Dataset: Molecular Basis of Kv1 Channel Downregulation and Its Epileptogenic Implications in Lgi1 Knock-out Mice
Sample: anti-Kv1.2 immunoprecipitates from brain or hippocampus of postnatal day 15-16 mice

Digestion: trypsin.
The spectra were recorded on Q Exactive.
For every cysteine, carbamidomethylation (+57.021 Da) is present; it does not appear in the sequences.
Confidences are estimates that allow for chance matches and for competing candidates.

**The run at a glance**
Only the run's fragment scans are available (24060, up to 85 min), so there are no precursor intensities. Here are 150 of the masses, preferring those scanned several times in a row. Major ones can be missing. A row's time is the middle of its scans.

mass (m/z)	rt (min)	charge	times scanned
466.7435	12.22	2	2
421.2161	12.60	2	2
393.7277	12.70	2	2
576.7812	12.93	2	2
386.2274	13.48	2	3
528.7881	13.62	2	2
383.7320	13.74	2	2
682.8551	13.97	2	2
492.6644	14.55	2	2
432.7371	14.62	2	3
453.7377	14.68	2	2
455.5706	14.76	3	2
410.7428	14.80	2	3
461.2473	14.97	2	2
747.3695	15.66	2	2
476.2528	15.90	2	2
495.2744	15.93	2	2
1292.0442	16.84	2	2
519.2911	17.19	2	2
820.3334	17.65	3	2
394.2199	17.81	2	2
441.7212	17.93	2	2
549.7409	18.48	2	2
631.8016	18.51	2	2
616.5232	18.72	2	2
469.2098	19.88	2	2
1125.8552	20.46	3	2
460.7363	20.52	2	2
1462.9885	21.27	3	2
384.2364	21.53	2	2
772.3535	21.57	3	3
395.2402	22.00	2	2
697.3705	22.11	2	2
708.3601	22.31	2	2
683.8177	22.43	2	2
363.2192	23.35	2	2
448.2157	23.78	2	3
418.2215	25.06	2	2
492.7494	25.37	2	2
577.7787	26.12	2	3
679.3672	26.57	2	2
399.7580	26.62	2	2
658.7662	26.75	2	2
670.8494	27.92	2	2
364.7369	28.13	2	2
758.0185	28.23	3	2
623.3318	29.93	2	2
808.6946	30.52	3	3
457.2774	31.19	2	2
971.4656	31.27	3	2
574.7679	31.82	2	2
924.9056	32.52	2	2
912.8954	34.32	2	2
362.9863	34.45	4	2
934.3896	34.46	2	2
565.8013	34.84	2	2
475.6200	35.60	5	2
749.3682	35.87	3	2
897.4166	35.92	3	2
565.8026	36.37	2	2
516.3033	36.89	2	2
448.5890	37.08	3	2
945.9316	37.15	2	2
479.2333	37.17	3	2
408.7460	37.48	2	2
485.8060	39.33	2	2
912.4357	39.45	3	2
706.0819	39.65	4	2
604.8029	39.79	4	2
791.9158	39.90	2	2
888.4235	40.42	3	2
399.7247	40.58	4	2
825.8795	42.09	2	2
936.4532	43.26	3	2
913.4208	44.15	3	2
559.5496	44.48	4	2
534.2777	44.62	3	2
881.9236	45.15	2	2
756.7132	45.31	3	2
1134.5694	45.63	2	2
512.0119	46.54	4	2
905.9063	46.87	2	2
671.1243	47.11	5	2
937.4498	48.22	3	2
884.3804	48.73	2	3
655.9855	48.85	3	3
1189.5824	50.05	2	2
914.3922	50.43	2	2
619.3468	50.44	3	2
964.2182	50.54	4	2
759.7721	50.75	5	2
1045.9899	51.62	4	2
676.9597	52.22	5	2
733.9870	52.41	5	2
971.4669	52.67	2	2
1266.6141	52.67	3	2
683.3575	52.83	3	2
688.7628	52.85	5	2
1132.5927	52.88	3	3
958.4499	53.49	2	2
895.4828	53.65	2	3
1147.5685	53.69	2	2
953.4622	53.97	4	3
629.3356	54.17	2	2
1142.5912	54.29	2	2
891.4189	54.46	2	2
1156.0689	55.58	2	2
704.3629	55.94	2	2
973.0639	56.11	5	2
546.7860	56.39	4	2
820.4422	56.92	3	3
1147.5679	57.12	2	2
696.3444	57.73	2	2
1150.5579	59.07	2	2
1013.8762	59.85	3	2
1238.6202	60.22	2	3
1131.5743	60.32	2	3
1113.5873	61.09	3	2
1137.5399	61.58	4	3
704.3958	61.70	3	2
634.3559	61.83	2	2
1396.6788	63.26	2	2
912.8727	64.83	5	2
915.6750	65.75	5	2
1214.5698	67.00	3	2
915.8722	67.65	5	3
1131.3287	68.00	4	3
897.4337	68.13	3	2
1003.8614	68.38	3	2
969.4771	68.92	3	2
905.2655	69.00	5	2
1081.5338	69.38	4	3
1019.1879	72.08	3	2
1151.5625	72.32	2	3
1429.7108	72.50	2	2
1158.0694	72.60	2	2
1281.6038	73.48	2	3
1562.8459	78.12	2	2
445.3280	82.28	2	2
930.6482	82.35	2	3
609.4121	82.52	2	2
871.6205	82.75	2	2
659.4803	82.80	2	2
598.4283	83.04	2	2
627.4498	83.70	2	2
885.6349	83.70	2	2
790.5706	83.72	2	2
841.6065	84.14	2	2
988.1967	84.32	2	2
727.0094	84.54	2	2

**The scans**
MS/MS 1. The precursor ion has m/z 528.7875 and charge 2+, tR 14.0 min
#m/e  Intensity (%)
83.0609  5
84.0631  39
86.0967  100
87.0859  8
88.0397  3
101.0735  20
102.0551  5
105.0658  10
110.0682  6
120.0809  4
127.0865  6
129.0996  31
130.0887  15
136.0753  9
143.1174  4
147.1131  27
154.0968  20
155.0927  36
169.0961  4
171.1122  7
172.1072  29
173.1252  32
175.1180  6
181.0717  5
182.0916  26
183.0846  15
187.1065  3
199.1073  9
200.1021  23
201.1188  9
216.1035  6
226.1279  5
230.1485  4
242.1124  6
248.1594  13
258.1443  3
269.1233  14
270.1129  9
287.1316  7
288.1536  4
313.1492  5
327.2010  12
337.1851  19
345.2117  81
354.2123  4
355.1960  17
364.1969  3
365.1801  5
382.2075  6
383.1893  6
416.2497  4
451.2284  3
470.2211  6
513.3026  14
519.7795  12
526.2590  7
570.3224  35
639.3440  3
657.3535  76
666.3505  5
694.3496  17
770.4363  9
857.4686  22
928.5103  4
Putative peptide: QASISGPAPTK (prob. 0.99)
From: Synapsin-1 (Syn1, O88935)
Fragment ions:
- immonium L/I, 86.10
- y1, 147.11
- int. PA, 169.10
- int. PT-CO, 171.11
- a2, 172.11
- b2-H2O, 182.09
- int. PT, 199.11
- b2, 200.10
- y2-H2O, 230.15
- int. SGP, 242.11
- y2, 248.16
- int. ISG, 258.14
- b3-H2O, 269.12
- b3, 287.13
- int. SIS, 288.15
- int. SGPA, 313.15
- y3-H2O, 327.20
- y3, 345.21
- int. ISGP, 355.20
- b4-H2O, 382.21
- b4-NH3, 383.19
- y4, 416.25
- b5-NH3, 470.22
- y5, 513.30
- p-H2O^2, 519.78
- b6-H2O, 526.26
- y6, 570.32
- y7-H2O, 639.34
- y7, 657.35
- b8-H2O, 694.35
- y8, 770.44
- y9, 857.47
- y10, 928.51

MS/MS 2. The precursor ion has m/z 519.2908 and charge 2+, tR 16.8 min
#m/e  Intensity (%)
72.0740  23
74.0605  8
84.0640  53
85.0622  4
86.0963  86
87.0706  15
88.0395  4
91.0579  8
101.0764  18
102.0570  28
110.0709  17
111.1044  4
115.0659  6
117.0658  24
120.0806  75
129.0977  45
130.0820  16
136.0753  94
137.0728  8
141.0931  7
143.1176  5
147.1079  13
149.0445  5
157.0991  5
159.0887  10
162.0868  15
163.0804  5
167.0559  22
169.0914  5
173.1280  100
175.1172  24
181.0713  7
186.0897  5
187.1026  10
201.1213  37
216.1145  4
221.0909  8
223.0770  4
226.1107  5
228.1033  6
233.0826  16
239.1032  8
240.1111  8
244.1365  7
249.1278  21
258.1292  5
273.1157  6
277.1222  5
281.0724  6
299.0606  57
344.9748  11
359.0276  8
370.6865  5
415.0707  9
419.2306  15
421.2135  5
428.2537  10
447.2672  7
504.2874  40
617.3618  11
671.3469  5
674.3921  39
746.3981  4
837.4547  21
Putative peptide: SLYGLGGSKR (prob. 0.99)
From: Keratin, type II cytoskeletal 6A (KRT6A, P02538, Homo sapiens) (or a close relative), a common contaminant
Fragment ions:
- immonium L/I, 86.10
- immonium Y, 136.08
- a2, 173.13
- y1, 175.12
- b2, 201.12
- int. YG, 221.09
- y5-NH3^2, 244.14
- y8^2, 419.23
- b4, 421.21
- y4, 447.27
- y5, 504.29
- y6, 617.36
- y7, 674.39
- y8, 837.45

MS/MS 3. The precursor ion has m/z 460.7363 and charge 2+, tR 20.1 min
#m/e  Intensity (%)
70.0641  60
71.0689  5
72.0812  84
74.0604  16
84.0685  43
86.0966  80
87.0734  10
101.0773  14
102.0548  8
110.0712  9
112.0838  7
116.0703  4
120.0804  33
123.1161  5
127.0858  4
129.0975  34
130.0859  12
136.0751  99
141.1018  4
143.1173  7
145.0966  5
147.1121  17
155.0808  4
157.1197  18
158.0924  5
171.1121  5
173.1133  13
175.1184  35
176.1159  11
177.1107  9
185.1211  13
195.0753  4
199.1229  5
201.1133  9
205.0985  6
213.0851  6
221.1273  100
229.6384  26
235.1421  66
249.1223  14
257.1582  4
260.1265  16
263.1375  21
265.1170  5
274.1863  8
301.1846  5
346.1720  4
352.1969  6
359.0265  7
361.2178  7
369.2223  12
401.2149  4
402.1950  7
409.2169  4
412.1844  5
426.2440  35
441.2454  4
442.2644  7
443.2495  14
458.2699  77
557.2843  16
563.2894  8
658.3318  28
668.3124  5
Putative peptide: VYTMGPPR (prob. 0.99)
Fragment ions:
- immonium P, 70.06
- immonium P M+1, 71.07
- immonium V, 72.08
- immonium T, 74.06
- immonium Y, 136.08
- y1-NH3, 158.09
- y1, 175.12
- a2, 235.14
- b2, 263.14
- b3-H2O, 346.17
- y3-NH3, 352.20
- y3, 369.22
- y7-H2O^2, 402.20
- y4-NH3, 409.22
- y4, 426.24
- y5, 557.28
- y6, 658.33

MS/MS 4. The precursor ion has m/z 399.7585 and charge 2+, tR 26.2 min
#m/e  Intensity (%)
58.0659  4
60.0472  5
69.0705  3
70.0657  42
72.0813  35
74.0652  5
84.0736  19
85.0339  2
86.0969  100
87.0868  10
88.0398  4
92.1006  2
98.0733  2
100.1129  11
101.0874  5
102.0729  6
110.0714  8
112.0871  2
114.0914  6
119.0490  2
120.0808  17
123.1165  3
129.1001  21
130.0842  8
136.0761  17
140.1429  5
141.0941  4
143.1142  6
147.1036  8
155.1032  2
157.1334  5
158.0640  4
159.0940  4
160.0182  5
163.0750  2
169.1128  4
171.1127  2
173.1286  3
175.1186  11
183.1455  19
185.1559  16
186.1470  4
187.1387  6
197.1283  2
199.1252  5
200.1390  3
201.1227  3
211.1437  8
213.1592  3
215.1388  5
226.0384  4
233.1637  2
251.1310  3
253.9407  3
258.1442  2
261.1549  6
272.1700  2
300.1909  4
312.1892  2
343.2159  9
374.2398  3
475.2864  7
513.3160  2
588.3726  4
Putative peptide: LPITLNK (prob. 0.95)
From: AP-2 complex subunit alpha-2 (Ap2a2, P17427) (or a close relative)
Fragment ions:
- immonium P, 70.07
- immonium L/I, 86.10
- y1-NH3, 130.08
- b2, 211.14
- y2, 261.15
- int. PIT, 312.19
- y6^2, 343.22
- y3, 374.24
- y4, 475.29
- y5, 588.37

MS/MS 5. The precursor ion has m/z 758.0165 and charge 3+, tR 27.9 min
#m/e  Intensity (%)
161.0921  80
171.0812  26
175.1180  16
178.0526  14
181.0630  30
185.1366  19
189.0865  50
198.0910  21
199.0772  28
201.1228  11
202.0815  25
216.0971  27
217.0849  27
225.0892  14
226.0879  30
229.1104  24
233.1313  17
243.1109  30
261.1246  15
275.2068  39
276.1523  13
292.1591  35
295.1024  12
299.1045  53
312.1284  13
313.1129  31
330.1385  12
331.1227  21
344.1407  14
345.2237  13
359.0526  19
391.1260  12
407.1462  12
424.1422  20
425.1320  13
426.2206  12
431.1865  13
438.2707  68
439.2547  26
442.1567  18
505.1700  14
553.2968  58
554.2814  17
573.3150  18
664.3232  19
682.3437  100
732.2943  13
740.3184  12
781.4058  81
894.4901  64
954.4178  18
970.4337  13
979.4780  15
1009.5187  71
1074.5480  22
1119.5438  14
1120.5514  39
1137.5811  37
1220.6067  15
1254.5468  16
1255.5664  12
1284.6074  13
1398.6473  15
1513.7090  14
Putative peptide: TSQNSELNNM[+15.9949]QDLVEDYKK (prob. 0.99)
From: Keratin, type II cytoskeletal 2 epidermal (KRT2, P35908, Homo sapiens) (or a close relative), a common contaminant
Fragment ions:
- a2, 161.09
- b2, 189.09
- int. NS, 202.08
- int. SQ, 216.10
- y2, 275.21
- int. SQN-H2O, 312.13
- int. NSE-H2O, 313.11
- int. SQN, 330.14
- int. NSE, 331.12
- int. M[+15.9949]QD, 391.13
- b4, 431.19
- y3, 438.27
- int. NM[+15.9949]QD, 505.17
- y4, 553.30
- y5-H2O, 664.32
- y5, 682.34
- y6, 781.41
- y7, 894.49
- y8, 1009.52
- y9-NH3, 1120.55
- y9, 1137.58
- y10-CH4SO, 1220.61
- y10, 1284.61
- y11, 1398.65

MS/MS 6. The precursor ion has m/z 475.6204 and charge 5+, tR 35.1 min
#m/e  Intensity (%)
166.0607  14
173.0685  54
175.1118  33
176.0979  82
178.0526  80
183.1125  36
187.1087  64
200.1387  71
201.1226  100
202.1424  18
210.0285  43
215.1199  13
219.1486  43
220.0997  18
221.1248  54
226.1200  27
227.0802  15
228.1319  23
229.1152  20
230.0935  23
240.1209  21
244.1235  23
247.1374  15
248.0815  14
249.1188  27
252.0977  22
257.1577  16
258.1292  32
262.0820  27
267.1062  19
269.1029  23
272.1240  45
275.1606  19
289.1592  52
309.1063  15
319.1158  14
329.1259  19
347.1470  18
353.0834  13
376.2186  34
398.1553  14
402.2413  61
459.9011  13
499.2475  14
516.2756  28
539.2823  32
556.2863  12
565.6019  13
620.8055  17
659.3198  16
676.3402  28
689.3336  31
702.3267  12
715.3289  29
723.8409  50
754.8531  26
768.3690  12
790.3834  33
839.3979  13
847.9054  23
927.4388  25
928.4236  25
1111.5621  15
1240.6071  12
Putative peptide: GDVFTCSVMHEALHNHYTQK (prob. 0.99)
Fragment ions:
- y5^3, 226.12
- b3, 272.12
- y3, 376.22
- y4, 539.28
- y9^2, 556.29
- y14^3, 565.60
- y10^2, 620.81
- y5-NH3, 659.32
- y5, 676.34
- y11^2, 689.33
- y12^2, 754.85
- y6, 790.38
- y14-NH3^2, 839.40
- y14^2, 847.91
- y7, 927.44
- y9, 1111.56
- y10, 1240.61

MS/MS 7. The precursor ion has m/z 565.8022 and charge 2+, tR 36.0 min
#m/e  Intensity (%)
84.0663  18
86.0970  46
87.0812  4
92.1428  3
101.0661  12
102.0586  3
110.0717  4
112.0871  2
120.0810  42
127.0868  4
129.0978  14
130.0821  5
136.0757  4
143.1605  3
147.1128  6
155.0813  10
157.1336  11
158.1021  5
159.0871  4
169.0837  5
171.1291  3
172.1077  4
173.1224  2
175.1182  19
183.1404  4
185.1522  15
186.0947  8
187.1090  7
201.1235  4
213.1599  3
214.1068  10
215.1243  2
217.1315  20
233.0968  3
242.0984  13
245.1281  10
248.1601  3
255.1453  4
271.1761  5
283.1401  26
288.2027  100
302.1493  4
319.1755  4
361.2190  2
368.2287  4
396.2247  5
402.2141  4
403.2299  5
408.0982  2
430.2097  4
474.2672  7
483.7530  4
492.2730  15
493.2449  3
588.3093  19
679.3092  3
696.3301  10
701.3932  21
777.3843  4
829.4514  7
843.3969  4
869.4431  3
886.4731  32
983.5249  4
Putative peptide: FPGQLNADLR (prob. 0.99)
From: Tubulin beta-2A chain (Tubb2a, Q7TMM9) (or a close relative)
Fragment ions:
- immonium L/I, 86.10
- immonium R-NH3, 112.09
- immonium F, 120.08
- int. PG-CO, 127.09
- int. PG, 155.08
- y1, 175.12
- a2, 217.13
- b2, 245.13
- y2-NH3, 271.18
- int. PGQ, 283.14
- y2, 288.20
- b3, 302.15
- int. PGQL, 396.22
- a4, 402.21
- y3, 403.23
- b4, 430.21
- y4, 474.27
- y9-NH3^2, 483.75
- y5, 588.31
- y6, 701.39
- y7, 829.45
- b8, 843.40
- y8-NH3, 869.44
- y8, 886.47
- y9, 983.52

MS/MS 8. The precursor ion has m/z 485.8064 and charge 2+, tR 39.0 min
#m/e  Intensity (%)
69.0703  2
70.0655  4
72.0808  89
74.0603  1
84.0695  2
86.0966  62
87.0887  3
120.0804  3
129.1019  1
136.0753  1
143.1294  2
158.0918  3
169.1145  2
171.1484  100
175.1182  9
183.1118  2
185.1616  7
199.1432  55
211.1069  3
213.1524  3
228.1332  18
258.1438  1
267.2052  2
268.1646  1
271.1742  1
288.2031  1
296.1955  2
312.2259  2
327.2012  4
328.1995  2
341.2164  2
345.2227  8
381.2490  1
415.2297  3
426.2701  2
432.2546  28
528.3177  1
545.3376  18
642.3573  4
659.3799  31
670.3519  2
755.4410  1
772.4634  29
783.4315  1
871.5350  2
Putative peptide: VVINISGLR (prob. 0.99)
From: Potassium voltage-gated channel subfamily A member 1 (Kcna1, P16388) (or a close relative)
Fragment ions:
- immonium V, 72.08
- immonium L/I, 86.10
- y1-NH3, 158.09
- a2, 171.15
- y1, 175.12
- b2, 199.14
- int. IN, 228.13
- int. ISG, 258.14
- y2-NH3, 271.17
- y2, 288.20
- b3, 312.23
- int. VIN, 327.20
- y3-NH3, 328.20
- int. INI, 341.22
- y3, 345.22
- y4-NH3, 415.23
- b4, 426.27
- y4, 432.25
- y5, 545.34
- y6-NH3, 642.36
- y6, 659.38
- y7-NH3, 755.44
- y7, 772.46
- y8, 871.54

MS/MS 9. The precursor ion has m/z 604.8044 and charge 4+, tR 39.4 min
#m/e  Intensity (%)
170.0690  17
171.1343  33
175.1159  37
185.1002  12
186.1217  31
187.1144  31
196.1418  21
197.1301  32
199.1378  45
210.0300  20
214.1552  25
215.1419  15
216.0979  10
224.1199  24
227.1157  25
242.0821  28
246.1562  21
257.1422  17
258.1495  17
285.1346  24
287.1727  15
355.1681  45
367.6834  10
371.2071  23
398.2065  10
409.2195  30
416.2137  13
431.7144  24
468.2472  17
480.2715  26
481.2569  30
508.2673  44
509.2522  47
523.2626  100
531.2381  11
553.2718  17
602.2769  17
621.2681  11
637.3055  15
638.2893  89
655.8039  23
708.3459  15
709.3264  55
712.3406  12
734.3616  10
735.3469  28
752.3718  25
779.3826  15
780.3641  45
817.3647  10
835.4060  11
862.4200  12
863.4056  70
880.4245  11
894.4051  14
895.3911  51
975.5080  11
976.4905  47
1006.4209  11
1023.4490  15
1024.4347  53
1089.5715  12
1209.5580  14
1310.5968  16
Putative peptide: QLFHPEQLITGKEDAAN[+0.9840]NYAR (prob. 0.98)
From: Tubulin alpha-1A chain (Tuba1a, P68369) (or a close relative)
Fragment ions:
- int. GK, 186.12
- a2, 214.16
- y2, 246.16
- int. FH-CO, 257.14
- int. FH, 285.13
- int. TGK, 287.17
- y6^2, 355.17
- b6-H2O^2, 367.68
- b3-H2O, 371.21
- y3, 409.22
- int. TGKE, 416.21
- b7-H2O^2, 431.71
- int. PEQL, 468.25
- b4-H2O, 508.27
- b4-NH3, 509.25
- y4, 523.26
- y5-NH3, 621.27
- y5, 638.29
- y12^2, 655.80
- y6, 709.33
- y13^2, 712.34
- b6-H2O, 734.36
- b6-NH3, 735.35
- b6, 752.37
- y7, 780.36
- b7-H2O, 862.42
- b7-NH3, 863.41
- b7, 880.42
- y8, 895.39
- b8-H2O, 975.51
- b8-NH3, 976.49
- y9-H2O, 1006.42
- y9, 1024.43
- b9-NH3, 1089.57
- y11, 1209.56
- y12, 1310.60

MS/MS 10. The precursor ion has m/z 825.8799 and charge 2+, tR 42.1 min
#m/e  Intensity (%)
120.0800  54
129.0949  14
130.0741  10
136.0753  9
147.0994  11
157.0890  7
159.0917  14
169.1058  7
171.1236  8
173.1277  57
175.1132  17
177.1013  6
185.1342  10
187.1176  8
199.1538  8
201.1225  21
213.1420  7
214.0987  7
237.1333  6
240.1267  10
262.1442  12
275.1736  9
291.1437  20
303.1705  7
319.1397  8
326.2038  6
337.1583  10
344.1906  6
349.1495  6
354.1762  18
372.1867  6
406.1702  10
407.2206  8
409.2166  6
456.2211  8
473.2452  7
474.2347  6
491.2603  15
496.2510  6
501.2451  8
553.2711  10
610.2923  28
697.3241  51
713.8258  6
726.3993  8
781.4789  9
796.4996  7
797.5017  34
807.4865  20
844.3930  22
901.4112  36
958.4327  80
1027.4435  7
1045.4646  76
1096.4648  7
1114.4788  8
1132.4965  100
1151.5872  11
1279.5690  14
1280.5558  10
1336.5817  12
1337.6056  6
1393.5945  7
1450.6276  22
Putative peptide: SLGGGFSSGGFSGGSFSR (prob. 0.99)
From: Keratin, type I cytoskeletal 10 (KRT10, P13645, Homo sapiens) (or a close relative), a common contaminant
Fragment ions:
- immonium F, 120.08
- a2, 173.13
- b2, 201.12
- int. GGGF, 319.14
- a5, 344.19
- int. GGFS, 349.15
- b5-H2O, 354.18
- b5, 372.19
- y3, 409.22
- y4, 496.25
- b6-H2O, 501.25
- y5, 553.27
- y6, 610.29
- y7, 697.32
- y8, 844.39
- y9, 901.41
- y10, 958.43
- y11, 1045.46
- y12-H2O, 1114.48
- y12, 1132.50
- y13, 1279.57
- y14, 1336.58
- y15, 1393.59
- y16, 1450.63

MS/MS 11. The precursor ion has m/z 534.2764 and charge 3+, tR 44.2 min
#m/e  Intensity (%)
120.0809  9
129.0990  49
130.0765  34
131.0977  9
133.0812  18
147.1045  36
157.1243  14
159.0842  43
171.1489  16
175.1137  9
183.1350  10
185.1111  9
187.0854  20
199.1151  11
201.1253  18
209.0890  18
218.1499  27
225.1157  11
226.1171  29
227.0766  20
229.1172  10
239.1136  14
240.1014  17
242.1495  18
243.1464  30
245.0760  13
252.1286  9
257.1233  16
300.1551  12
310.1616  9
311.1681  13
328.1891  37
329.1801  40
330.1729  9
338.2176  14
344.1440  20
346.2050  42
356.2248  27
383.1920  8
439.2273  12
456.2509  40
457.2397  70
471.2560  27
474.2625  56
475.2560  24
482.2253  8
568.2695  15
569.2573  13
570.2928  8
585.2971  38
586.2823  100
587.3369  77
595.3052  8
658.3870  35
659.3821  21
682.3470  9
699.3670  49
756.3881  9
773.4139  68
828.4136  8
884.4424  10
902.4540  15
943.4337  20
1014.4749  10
Putative peptide: NKLN[+0.9840]DLEDALQQAK (prob. 0.99)
From: Keratin, type II cytoskeletal 1 (KRT1, P04264, Homo sapiens) (or a close relative), a common contaminant
Fragment ions:
- y2-NH3, 201.13
- y2, 218.15
- b2-NH3, 226.12
- int. LN[+0.9840], 229.12
- int. LQ, 242.15
- b2, 243.15
- int. ED, 245.08
- int. QQ, 257.12
- int. DAL, 300.16
- y3-NH3, 329.18
- b3-H2O, 338.22
- int. LN[+0.9840]D, 344.14
- y3, 346.21
- b3, 356.22
- y4-NH3, 457.24
- b4, 471.26
- y4, 474.26
- b5-H2O, 568.27
- b5-NH3, 569.26
- b5, 586.28
- y6, 658.39
- b6-NH3, 682.35
- b6, 699.37
- y7-NH3, 756.39
- y7, 773.41
- b7, 828.41
- y8-H2O, 884.44
- y8, 902.45
- b8, 943.43
- b9, 1014.47

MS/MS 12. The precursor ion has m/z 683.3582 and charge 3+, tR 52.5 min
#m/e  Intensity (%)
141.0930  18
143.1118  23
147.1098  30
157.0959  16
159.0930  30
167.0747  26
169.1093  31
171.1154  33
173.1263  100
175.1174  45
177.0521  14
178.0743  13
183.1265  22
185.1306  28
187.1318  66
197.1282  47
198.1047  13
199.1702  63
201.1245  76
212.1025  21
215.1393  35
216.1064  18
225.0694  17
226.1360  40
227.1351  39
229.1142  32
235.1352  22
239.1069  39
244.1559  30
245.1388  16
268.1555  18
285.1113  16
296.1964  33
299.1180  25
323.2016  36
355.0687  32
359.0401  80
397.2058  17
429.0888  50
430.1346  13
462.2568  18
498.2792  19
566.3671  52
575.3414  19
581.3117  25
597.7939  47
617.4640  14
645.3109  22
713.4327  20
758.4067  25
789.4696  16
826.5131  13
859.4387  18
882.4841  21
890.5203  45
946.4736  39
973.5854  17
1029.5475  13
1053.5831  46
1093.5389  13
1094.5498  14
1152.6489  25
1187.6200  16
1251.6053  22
Putative peptide: LGNTQGIISAFSTIM[+15.9949]SVHR (prob. 0.90)
From: ATP synthase peripheral stalk subunit OSCP, mitochondrial (Atp5po, Q9DB20)
Fragment ions:
- b2, 171.12
- y1, 175.12
- y4, 498.28
- y5-CH4SO, 581.31
- y5, 645.31
- y6, 758.41
- y7, 859.44
- y8, 946.47
- y9-CH4SO, 1029.55
- y9, 1093.54
- y9 M+1, 1094.55
- y11, 1251.61

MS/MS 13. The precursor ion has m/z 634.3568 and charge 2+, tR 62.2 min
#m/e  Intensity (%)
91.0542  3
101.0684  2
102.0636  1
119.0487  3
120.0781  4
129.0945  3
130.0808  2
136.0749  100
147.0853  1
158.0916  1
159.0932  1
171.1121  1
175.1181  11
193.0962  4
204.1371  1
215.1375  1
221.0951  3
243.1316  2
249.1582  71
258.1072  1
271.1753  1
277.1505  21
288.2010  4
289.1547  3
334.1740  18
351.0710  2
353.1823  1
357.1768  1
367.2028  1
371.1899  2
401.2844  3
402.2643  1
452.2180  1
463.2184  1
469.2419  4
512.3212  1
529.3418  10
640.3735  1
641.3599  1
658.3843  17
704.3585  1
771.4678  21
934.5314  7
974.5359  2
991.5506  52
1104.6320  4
Putative peptide: YLGYLEQLLR (prob. 0.99)
From: Alpha-S1-casein (CSN1S1, P02662, Bos taurus), a common contaminant
Fragment ions:
- immonium Y, 136.07
- y1-NH3, 158.09
- int. LG, 171.11
- y1, 175.12
- int. LE-CO, 215.14
- int. LE, 243.13
- a2, 249.16
- int. EQ, 258.11
- y2-NH3, 271.18
- b2, 277.15
- y2, 288.20
- b3, 334.17
- int. LEQ-H2O, 353.18
- int. LEQ, 371.19
- y3, 401.28
- int. GYLE, 463.22
- y4-NH3, 512.32
- y4, 529.34
- y5-H2O, 640.37
- y5-NH3, 641.36
- y5, 658.38
- y6, 771.47
- y7, 934.53
- y8, 991.55
- y9, 1104.63

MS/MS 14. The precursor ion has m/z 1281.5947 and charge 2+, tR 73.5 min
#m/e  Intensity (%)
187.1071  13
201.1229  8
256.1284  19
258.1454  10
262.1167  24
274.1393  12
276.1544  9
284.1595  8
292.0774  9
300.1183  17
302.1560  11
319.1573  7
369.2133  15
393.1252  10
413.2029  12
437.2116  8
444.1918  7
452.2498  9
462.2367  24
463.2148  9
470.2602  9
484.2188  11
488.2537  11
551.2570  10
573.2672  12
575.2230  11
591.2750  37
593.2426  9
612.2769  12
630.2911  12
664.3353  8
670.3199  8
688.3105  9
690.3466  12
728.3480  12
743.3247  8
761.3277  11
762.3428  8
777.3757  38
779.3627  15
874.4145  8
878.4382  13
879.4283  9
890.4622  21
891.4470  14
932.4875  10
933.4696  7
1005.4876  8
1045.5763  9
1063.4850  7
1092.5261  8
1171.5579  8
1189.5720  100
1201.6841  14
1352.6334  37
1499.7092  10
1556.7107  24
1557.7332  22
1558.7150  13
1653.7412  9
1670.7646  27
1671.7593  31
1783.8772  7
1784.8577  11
Putative peptide: SVSLTCMINGFYPSDISVEWEK (prob. 0.99)
Fragment ions:
- b2, 187.11
- int. SL, 201.12
- b3-H2O, 256.13
- y2-H2O, 258.15
- b3, 274.14
- y2, 276.15
- int. CM, 292.08
- int. PSD, 300.12
- b4-H2O, 369.21
- int. TCM, 393.13
- int. PSDI, 413.20
- y3, 462.24
- b5-H2O, 470.26
- y4-H2O, 573.27
- y4, 591.28
- b6-H2O, 630.29
- y5, 690.35
- b7-H2O, 761.33
- y6, 777.38
- b8-H2O, 874.41
- y7, 890.46
- y8, 1005.49
- b10, 1063.49
- y9, 1092.53
- y10-H2O, 1171.56
- y10, 1189.57
- y11, 1352.63
- y12, 1499.71
- y13, 1556.71
- y14-NH3, 1653.74
- y14, 1670.76
- y14 M+1, 1671.76
- y15, 1783.88

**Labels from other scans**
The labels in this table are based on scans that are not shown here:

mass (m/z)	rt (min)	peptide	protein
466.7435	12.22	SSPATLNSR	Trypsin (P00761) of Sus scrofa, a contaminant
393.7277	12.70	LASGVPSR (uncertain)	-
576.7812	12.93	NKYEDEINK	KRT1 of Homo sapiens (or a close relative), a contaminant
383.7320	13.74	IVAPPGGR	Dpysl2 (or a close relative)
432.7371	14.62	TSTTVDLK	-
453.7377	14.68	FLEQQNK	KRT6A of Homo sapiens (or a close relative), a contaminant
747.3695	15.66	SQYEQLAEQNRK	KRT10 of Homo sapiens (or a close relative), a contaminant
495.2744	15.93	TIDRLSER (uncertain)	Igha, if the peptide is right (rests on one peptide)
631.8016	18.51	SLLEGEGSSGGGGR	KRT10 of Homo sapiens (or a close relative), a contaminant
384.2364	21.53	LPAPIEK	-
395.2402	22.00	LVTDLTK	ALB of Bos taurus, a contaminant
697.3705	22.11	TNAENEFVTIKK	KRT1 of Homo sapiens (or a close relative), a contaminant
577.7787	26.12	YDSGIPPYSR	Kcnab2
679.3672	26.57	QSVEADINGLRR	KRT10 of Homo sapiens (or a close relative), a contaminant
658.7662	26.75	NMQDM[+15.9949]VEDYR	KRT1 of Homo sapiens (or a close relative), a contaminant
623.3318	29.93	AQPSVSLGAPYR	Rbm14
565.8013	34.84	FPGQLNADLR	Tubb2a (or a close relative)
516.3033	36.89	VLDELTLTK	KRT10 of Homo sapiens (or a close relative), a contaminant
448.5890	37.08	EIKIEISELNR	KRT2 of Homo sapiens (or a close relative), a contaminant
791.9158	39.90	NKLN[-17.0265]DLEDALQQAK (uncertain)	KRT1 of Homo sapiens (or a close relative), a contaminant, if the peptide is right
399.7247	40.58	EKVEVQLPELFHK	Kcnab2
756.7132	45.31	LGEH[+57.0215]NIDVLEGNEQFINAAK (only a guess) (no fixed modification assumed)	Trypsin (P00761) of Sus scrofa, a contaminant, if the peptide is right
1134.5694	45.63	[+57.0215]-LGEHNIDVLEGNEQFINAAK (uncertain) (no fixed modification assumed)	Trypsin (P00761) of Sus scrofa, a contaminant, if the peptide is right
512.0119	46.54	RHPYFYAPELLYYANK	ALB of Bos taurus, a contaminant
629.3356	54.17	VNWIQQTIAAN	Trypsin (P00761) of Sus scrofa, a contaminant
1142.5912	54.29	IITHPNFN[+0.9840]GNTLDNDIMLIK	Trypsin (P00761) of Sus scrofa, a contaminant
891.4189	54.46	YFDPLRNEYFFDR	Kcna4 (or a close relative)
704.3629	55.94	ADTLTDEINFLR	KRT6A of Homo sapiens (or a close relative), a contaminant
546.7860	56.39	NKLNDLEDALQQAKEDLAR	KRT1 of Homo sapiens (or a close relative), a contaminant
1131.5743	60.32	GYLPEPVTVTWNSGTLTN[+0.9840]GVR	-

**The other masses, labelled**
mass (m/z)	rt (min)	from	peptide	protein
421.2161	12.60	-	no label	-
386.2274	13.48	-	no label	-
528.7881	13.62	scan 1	QASISGPAPTK	Syn1
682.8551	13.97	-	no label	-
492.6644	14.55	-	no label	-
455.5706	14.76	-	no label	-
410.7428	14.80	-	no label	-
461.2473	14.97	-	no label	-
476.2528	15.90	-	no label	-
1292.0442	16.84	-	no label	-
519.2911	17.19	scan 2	SLYGLGGSKR	KRT6A of Homo sapiens (or a close relative), a contaminant
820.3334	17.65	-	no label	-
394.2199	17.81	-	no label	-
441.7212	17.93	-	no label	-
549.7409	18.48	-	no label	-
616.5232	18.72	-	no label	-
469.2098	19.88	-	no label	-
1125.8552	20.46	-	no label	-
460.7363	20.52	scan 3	VYTMGPPR	-
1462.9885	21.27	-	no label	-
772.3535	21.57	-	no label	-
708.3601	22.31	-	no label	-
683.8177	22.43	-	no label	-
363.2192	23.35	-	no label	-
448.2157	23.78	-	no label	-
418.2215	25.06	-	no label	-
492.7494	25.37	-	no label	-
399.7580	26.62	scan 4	LPITLNK	Ap2a2 (or a close relative)
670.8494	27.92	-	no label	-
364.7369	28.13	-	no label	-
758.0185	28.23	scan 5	TSQNSELNNM[+15.9949]QDLVEDYKK	KRT2 of Homo sapiens (or a close relative), a contaminant
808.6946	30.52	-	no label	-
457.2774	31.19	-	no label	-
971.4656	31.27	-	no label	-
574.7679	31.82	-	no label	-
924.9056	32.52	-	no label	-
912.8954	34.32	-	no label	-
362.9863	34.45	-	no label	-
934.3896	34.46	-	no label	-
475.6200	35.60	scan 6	GDVFTCSVMHEALHNHYTQK	-
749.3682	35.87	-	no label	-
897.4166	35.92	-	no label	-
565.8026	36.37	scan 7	FPGQLNADLR	Tubb2a (or a close relative)
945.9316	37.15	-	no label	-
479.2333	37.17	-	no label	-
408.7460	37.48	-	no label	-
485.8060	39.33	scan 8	VVINISGLR	Kcna1 (or a close relative)
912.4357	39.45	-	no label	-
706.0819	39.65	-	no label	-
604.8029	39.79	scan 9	QLFHPEQLITGKEDAAN[+0.9840]NYAR	Tuba1a (or a close relative)
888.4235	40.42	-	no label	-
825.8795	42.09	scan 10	SLGGGFSSGGFSGGSFSR	KRT10 of Homo sapiens (or a close relative), a contaminant
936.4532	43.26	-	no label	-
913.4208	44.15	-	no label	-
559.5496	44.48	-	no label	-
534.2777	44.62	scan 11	NKLN[+0.9840]DLEDALQQAK	KRT1 of Homo sapiens (or a close relative), a contaminant
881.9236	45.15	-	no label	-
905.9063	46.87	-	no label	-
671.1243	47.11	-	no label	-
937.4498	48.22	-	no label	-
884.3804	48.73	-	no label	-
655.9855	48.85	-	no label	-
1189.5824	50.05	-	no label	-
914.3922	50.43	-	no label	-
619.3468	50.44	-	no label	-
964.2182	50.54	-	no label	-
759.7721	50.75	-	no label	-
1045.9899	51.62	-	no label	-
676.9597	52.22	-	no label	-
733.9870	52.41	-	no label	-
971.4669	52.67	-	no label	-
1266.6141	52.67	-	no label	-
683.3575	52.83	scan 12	LGNTQGIISAFSTIM[+15.9949]SVHR	Atp5po
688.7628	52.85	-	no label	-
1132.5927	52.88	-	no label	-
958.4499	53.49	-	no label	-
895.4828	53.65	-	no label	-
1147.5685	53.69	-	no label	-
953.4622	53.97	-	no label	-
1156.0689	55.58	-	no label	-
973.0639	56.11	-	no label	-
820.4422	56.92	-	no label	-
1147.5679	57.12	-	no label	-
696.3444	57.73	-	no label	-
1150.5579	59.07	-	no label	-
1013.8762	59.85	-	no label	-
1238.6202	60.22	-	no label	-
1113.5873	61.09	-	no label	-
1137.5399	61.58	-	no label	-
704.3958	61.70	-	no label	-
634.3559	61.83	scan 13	YLGYLEQLLR	CSN1S1 of Bos taurus, a contaminant
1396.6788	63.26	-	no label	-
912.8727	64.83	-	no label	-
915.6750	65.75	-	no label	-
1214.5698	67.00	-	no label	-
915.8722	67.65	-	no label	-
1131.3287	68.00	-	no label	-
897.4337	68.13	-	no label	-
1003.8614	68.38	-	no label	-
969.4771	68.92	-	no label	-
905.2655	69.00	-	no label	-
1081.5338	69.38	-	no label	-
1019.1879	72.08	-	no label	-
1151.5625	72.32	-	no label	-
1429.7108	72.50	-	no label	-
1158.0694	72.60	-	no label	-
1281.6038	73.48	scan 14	SVSLTCMINGFYPSDISVEWEK	-
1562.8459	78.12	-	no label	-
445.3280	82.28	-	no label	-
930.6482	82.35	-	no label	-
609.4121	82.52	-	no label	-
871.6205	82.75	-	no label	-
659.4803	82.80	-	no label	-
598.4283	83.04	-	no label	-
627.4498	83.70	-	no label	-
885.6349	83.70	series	probably a PEG-type polymer or detergent, in a series with steps of C2H4O	-
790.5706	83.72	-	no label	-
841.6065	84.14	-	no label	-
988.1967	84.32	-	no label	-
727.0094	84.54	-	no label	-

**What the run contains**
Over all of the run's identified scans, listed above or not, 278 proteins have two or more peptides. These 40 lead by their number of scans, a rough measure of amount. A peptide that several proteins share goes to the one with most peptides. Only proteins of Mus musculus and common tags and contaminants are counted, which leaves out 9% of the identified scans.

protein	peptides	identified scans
Keratin, type II cytoskeletal 1 (KRT1, P04264, Homo sapiens), a common contaminant	75	388
Trypsin (P00761, Sus scrofa), a common contaminant	34	270
Albumin (ALB, P02769, Bos taurus), a common contaminant	66	225
Keratin, type I cytoskeletal 10 (KRT10, P13645, Homo sapiens), a common contaminant	63	218
Keratin, type I cytoskeletal 9 (KRT9, P35527, Homo sapiens), a common contaminant	51	191
Keratin, type II cytoskeletal 2 epidermal (KRT2, P35908, Homo sapiens), a common contaminant	50	131
Tubulin beta-2A chain (Tubb2a, Q7TMM9)	29	74
Keratin, type I cytoskeletal 14 (KRT14, P02533, Homo sapiens), a common contaminant	36	71
Keratin, type II cytoskeletal 6A (KRT6A, P02538, Homo sapiens), a common contaminant	33	65
Tubulin alpha-1A chain (Tuba1a, P68369) (or a close relative)	19	64
Keratin, type I cytoskeletal 16 (KRT16, P08779, Homo sapiens), a common contaminant	24	49
Spectrin alpha chain, non-erythrocytic 1 (Sptan1, P16546)	37	44
Clathrin heavy chain 1 (Cltc, Q68FD5)	30	44
Voltage-gated potassium channel subunit beta-2 (Kcnab2, P62482)	24	43
Synapsin-1 (Syn1, O88935)	24	41
Keratin, type II cytoskeletal 5 (KRT5, P13647, Homo sapiens), a common contaminant	21	39
Actin, cytoplasmic 1 (Actb, P60710)	18	38
Potassium voltage-gated channel subfamily A member 4 (Kcna4, Q61423)	21	36
Immunoglobulin G-binding protein A (spa, P38507, Staphylococcus aureus), a common contaminant	18	35
Dihydropyrimidinase-related protein 2 (Dpysl2, O08553)	22	33
EPM2A-interacting protein 1 (Epm2aip1, Q8VEH5)	22	32
Spectrin beta chain, non-erythrocytic 1 (Sptbn1, Q62261)	28	30
Potassium voltage-gated channel subfamily A member 6 (Kcna6, Q61923)	15	27
Microtubule-associated protein 2 (Map2, P20357)	23	25
Heat shock cognate 71 kDa protein (Hspa8, P63017)	19	25
Ighg protein (Ighg, Q8R3H6)	15	24
Potassium voltage-gated channel subfamily A member 1 (Kcna1, P16388)	13	24
Disks large homolog 1 (Dlg1, Q811D0)	17	22
Potassium voltage-gated channel subfamily A member 2 (Kcna2, P63141)	8	22
Kinesin-like protein KIF2A (Kif2a, P28740)	17	21
Sodium/potassium-transporting ATPase subunit alpha-3 (Atp1a3, Q6PIC6)	17	21
Disks large homolog 4 (Dlg4, Q62108)	14	21
Desmoplakin (Dsp, E9Q557)	19	20
Synaptotagmin-1 (Syt1, P46096)	16	20
Desmoglein-1 (DSG1, Q02413, Homo sapiens), a common contaminant	15	20
Serine/threonine-protein kinase WNK2 (Wnk2, Q3UH66)	19	19
Microtubule-associated protein 6 (Map6, Q7TSJ2)	18	18
Junction plakoglobin (Jup, Q02257)	16	17
Syntaxin-binding protein 1 (Stxbp1, O08599)	14	17
ADP/ATP translocase 1 (Slc25a4, P48962)	14	17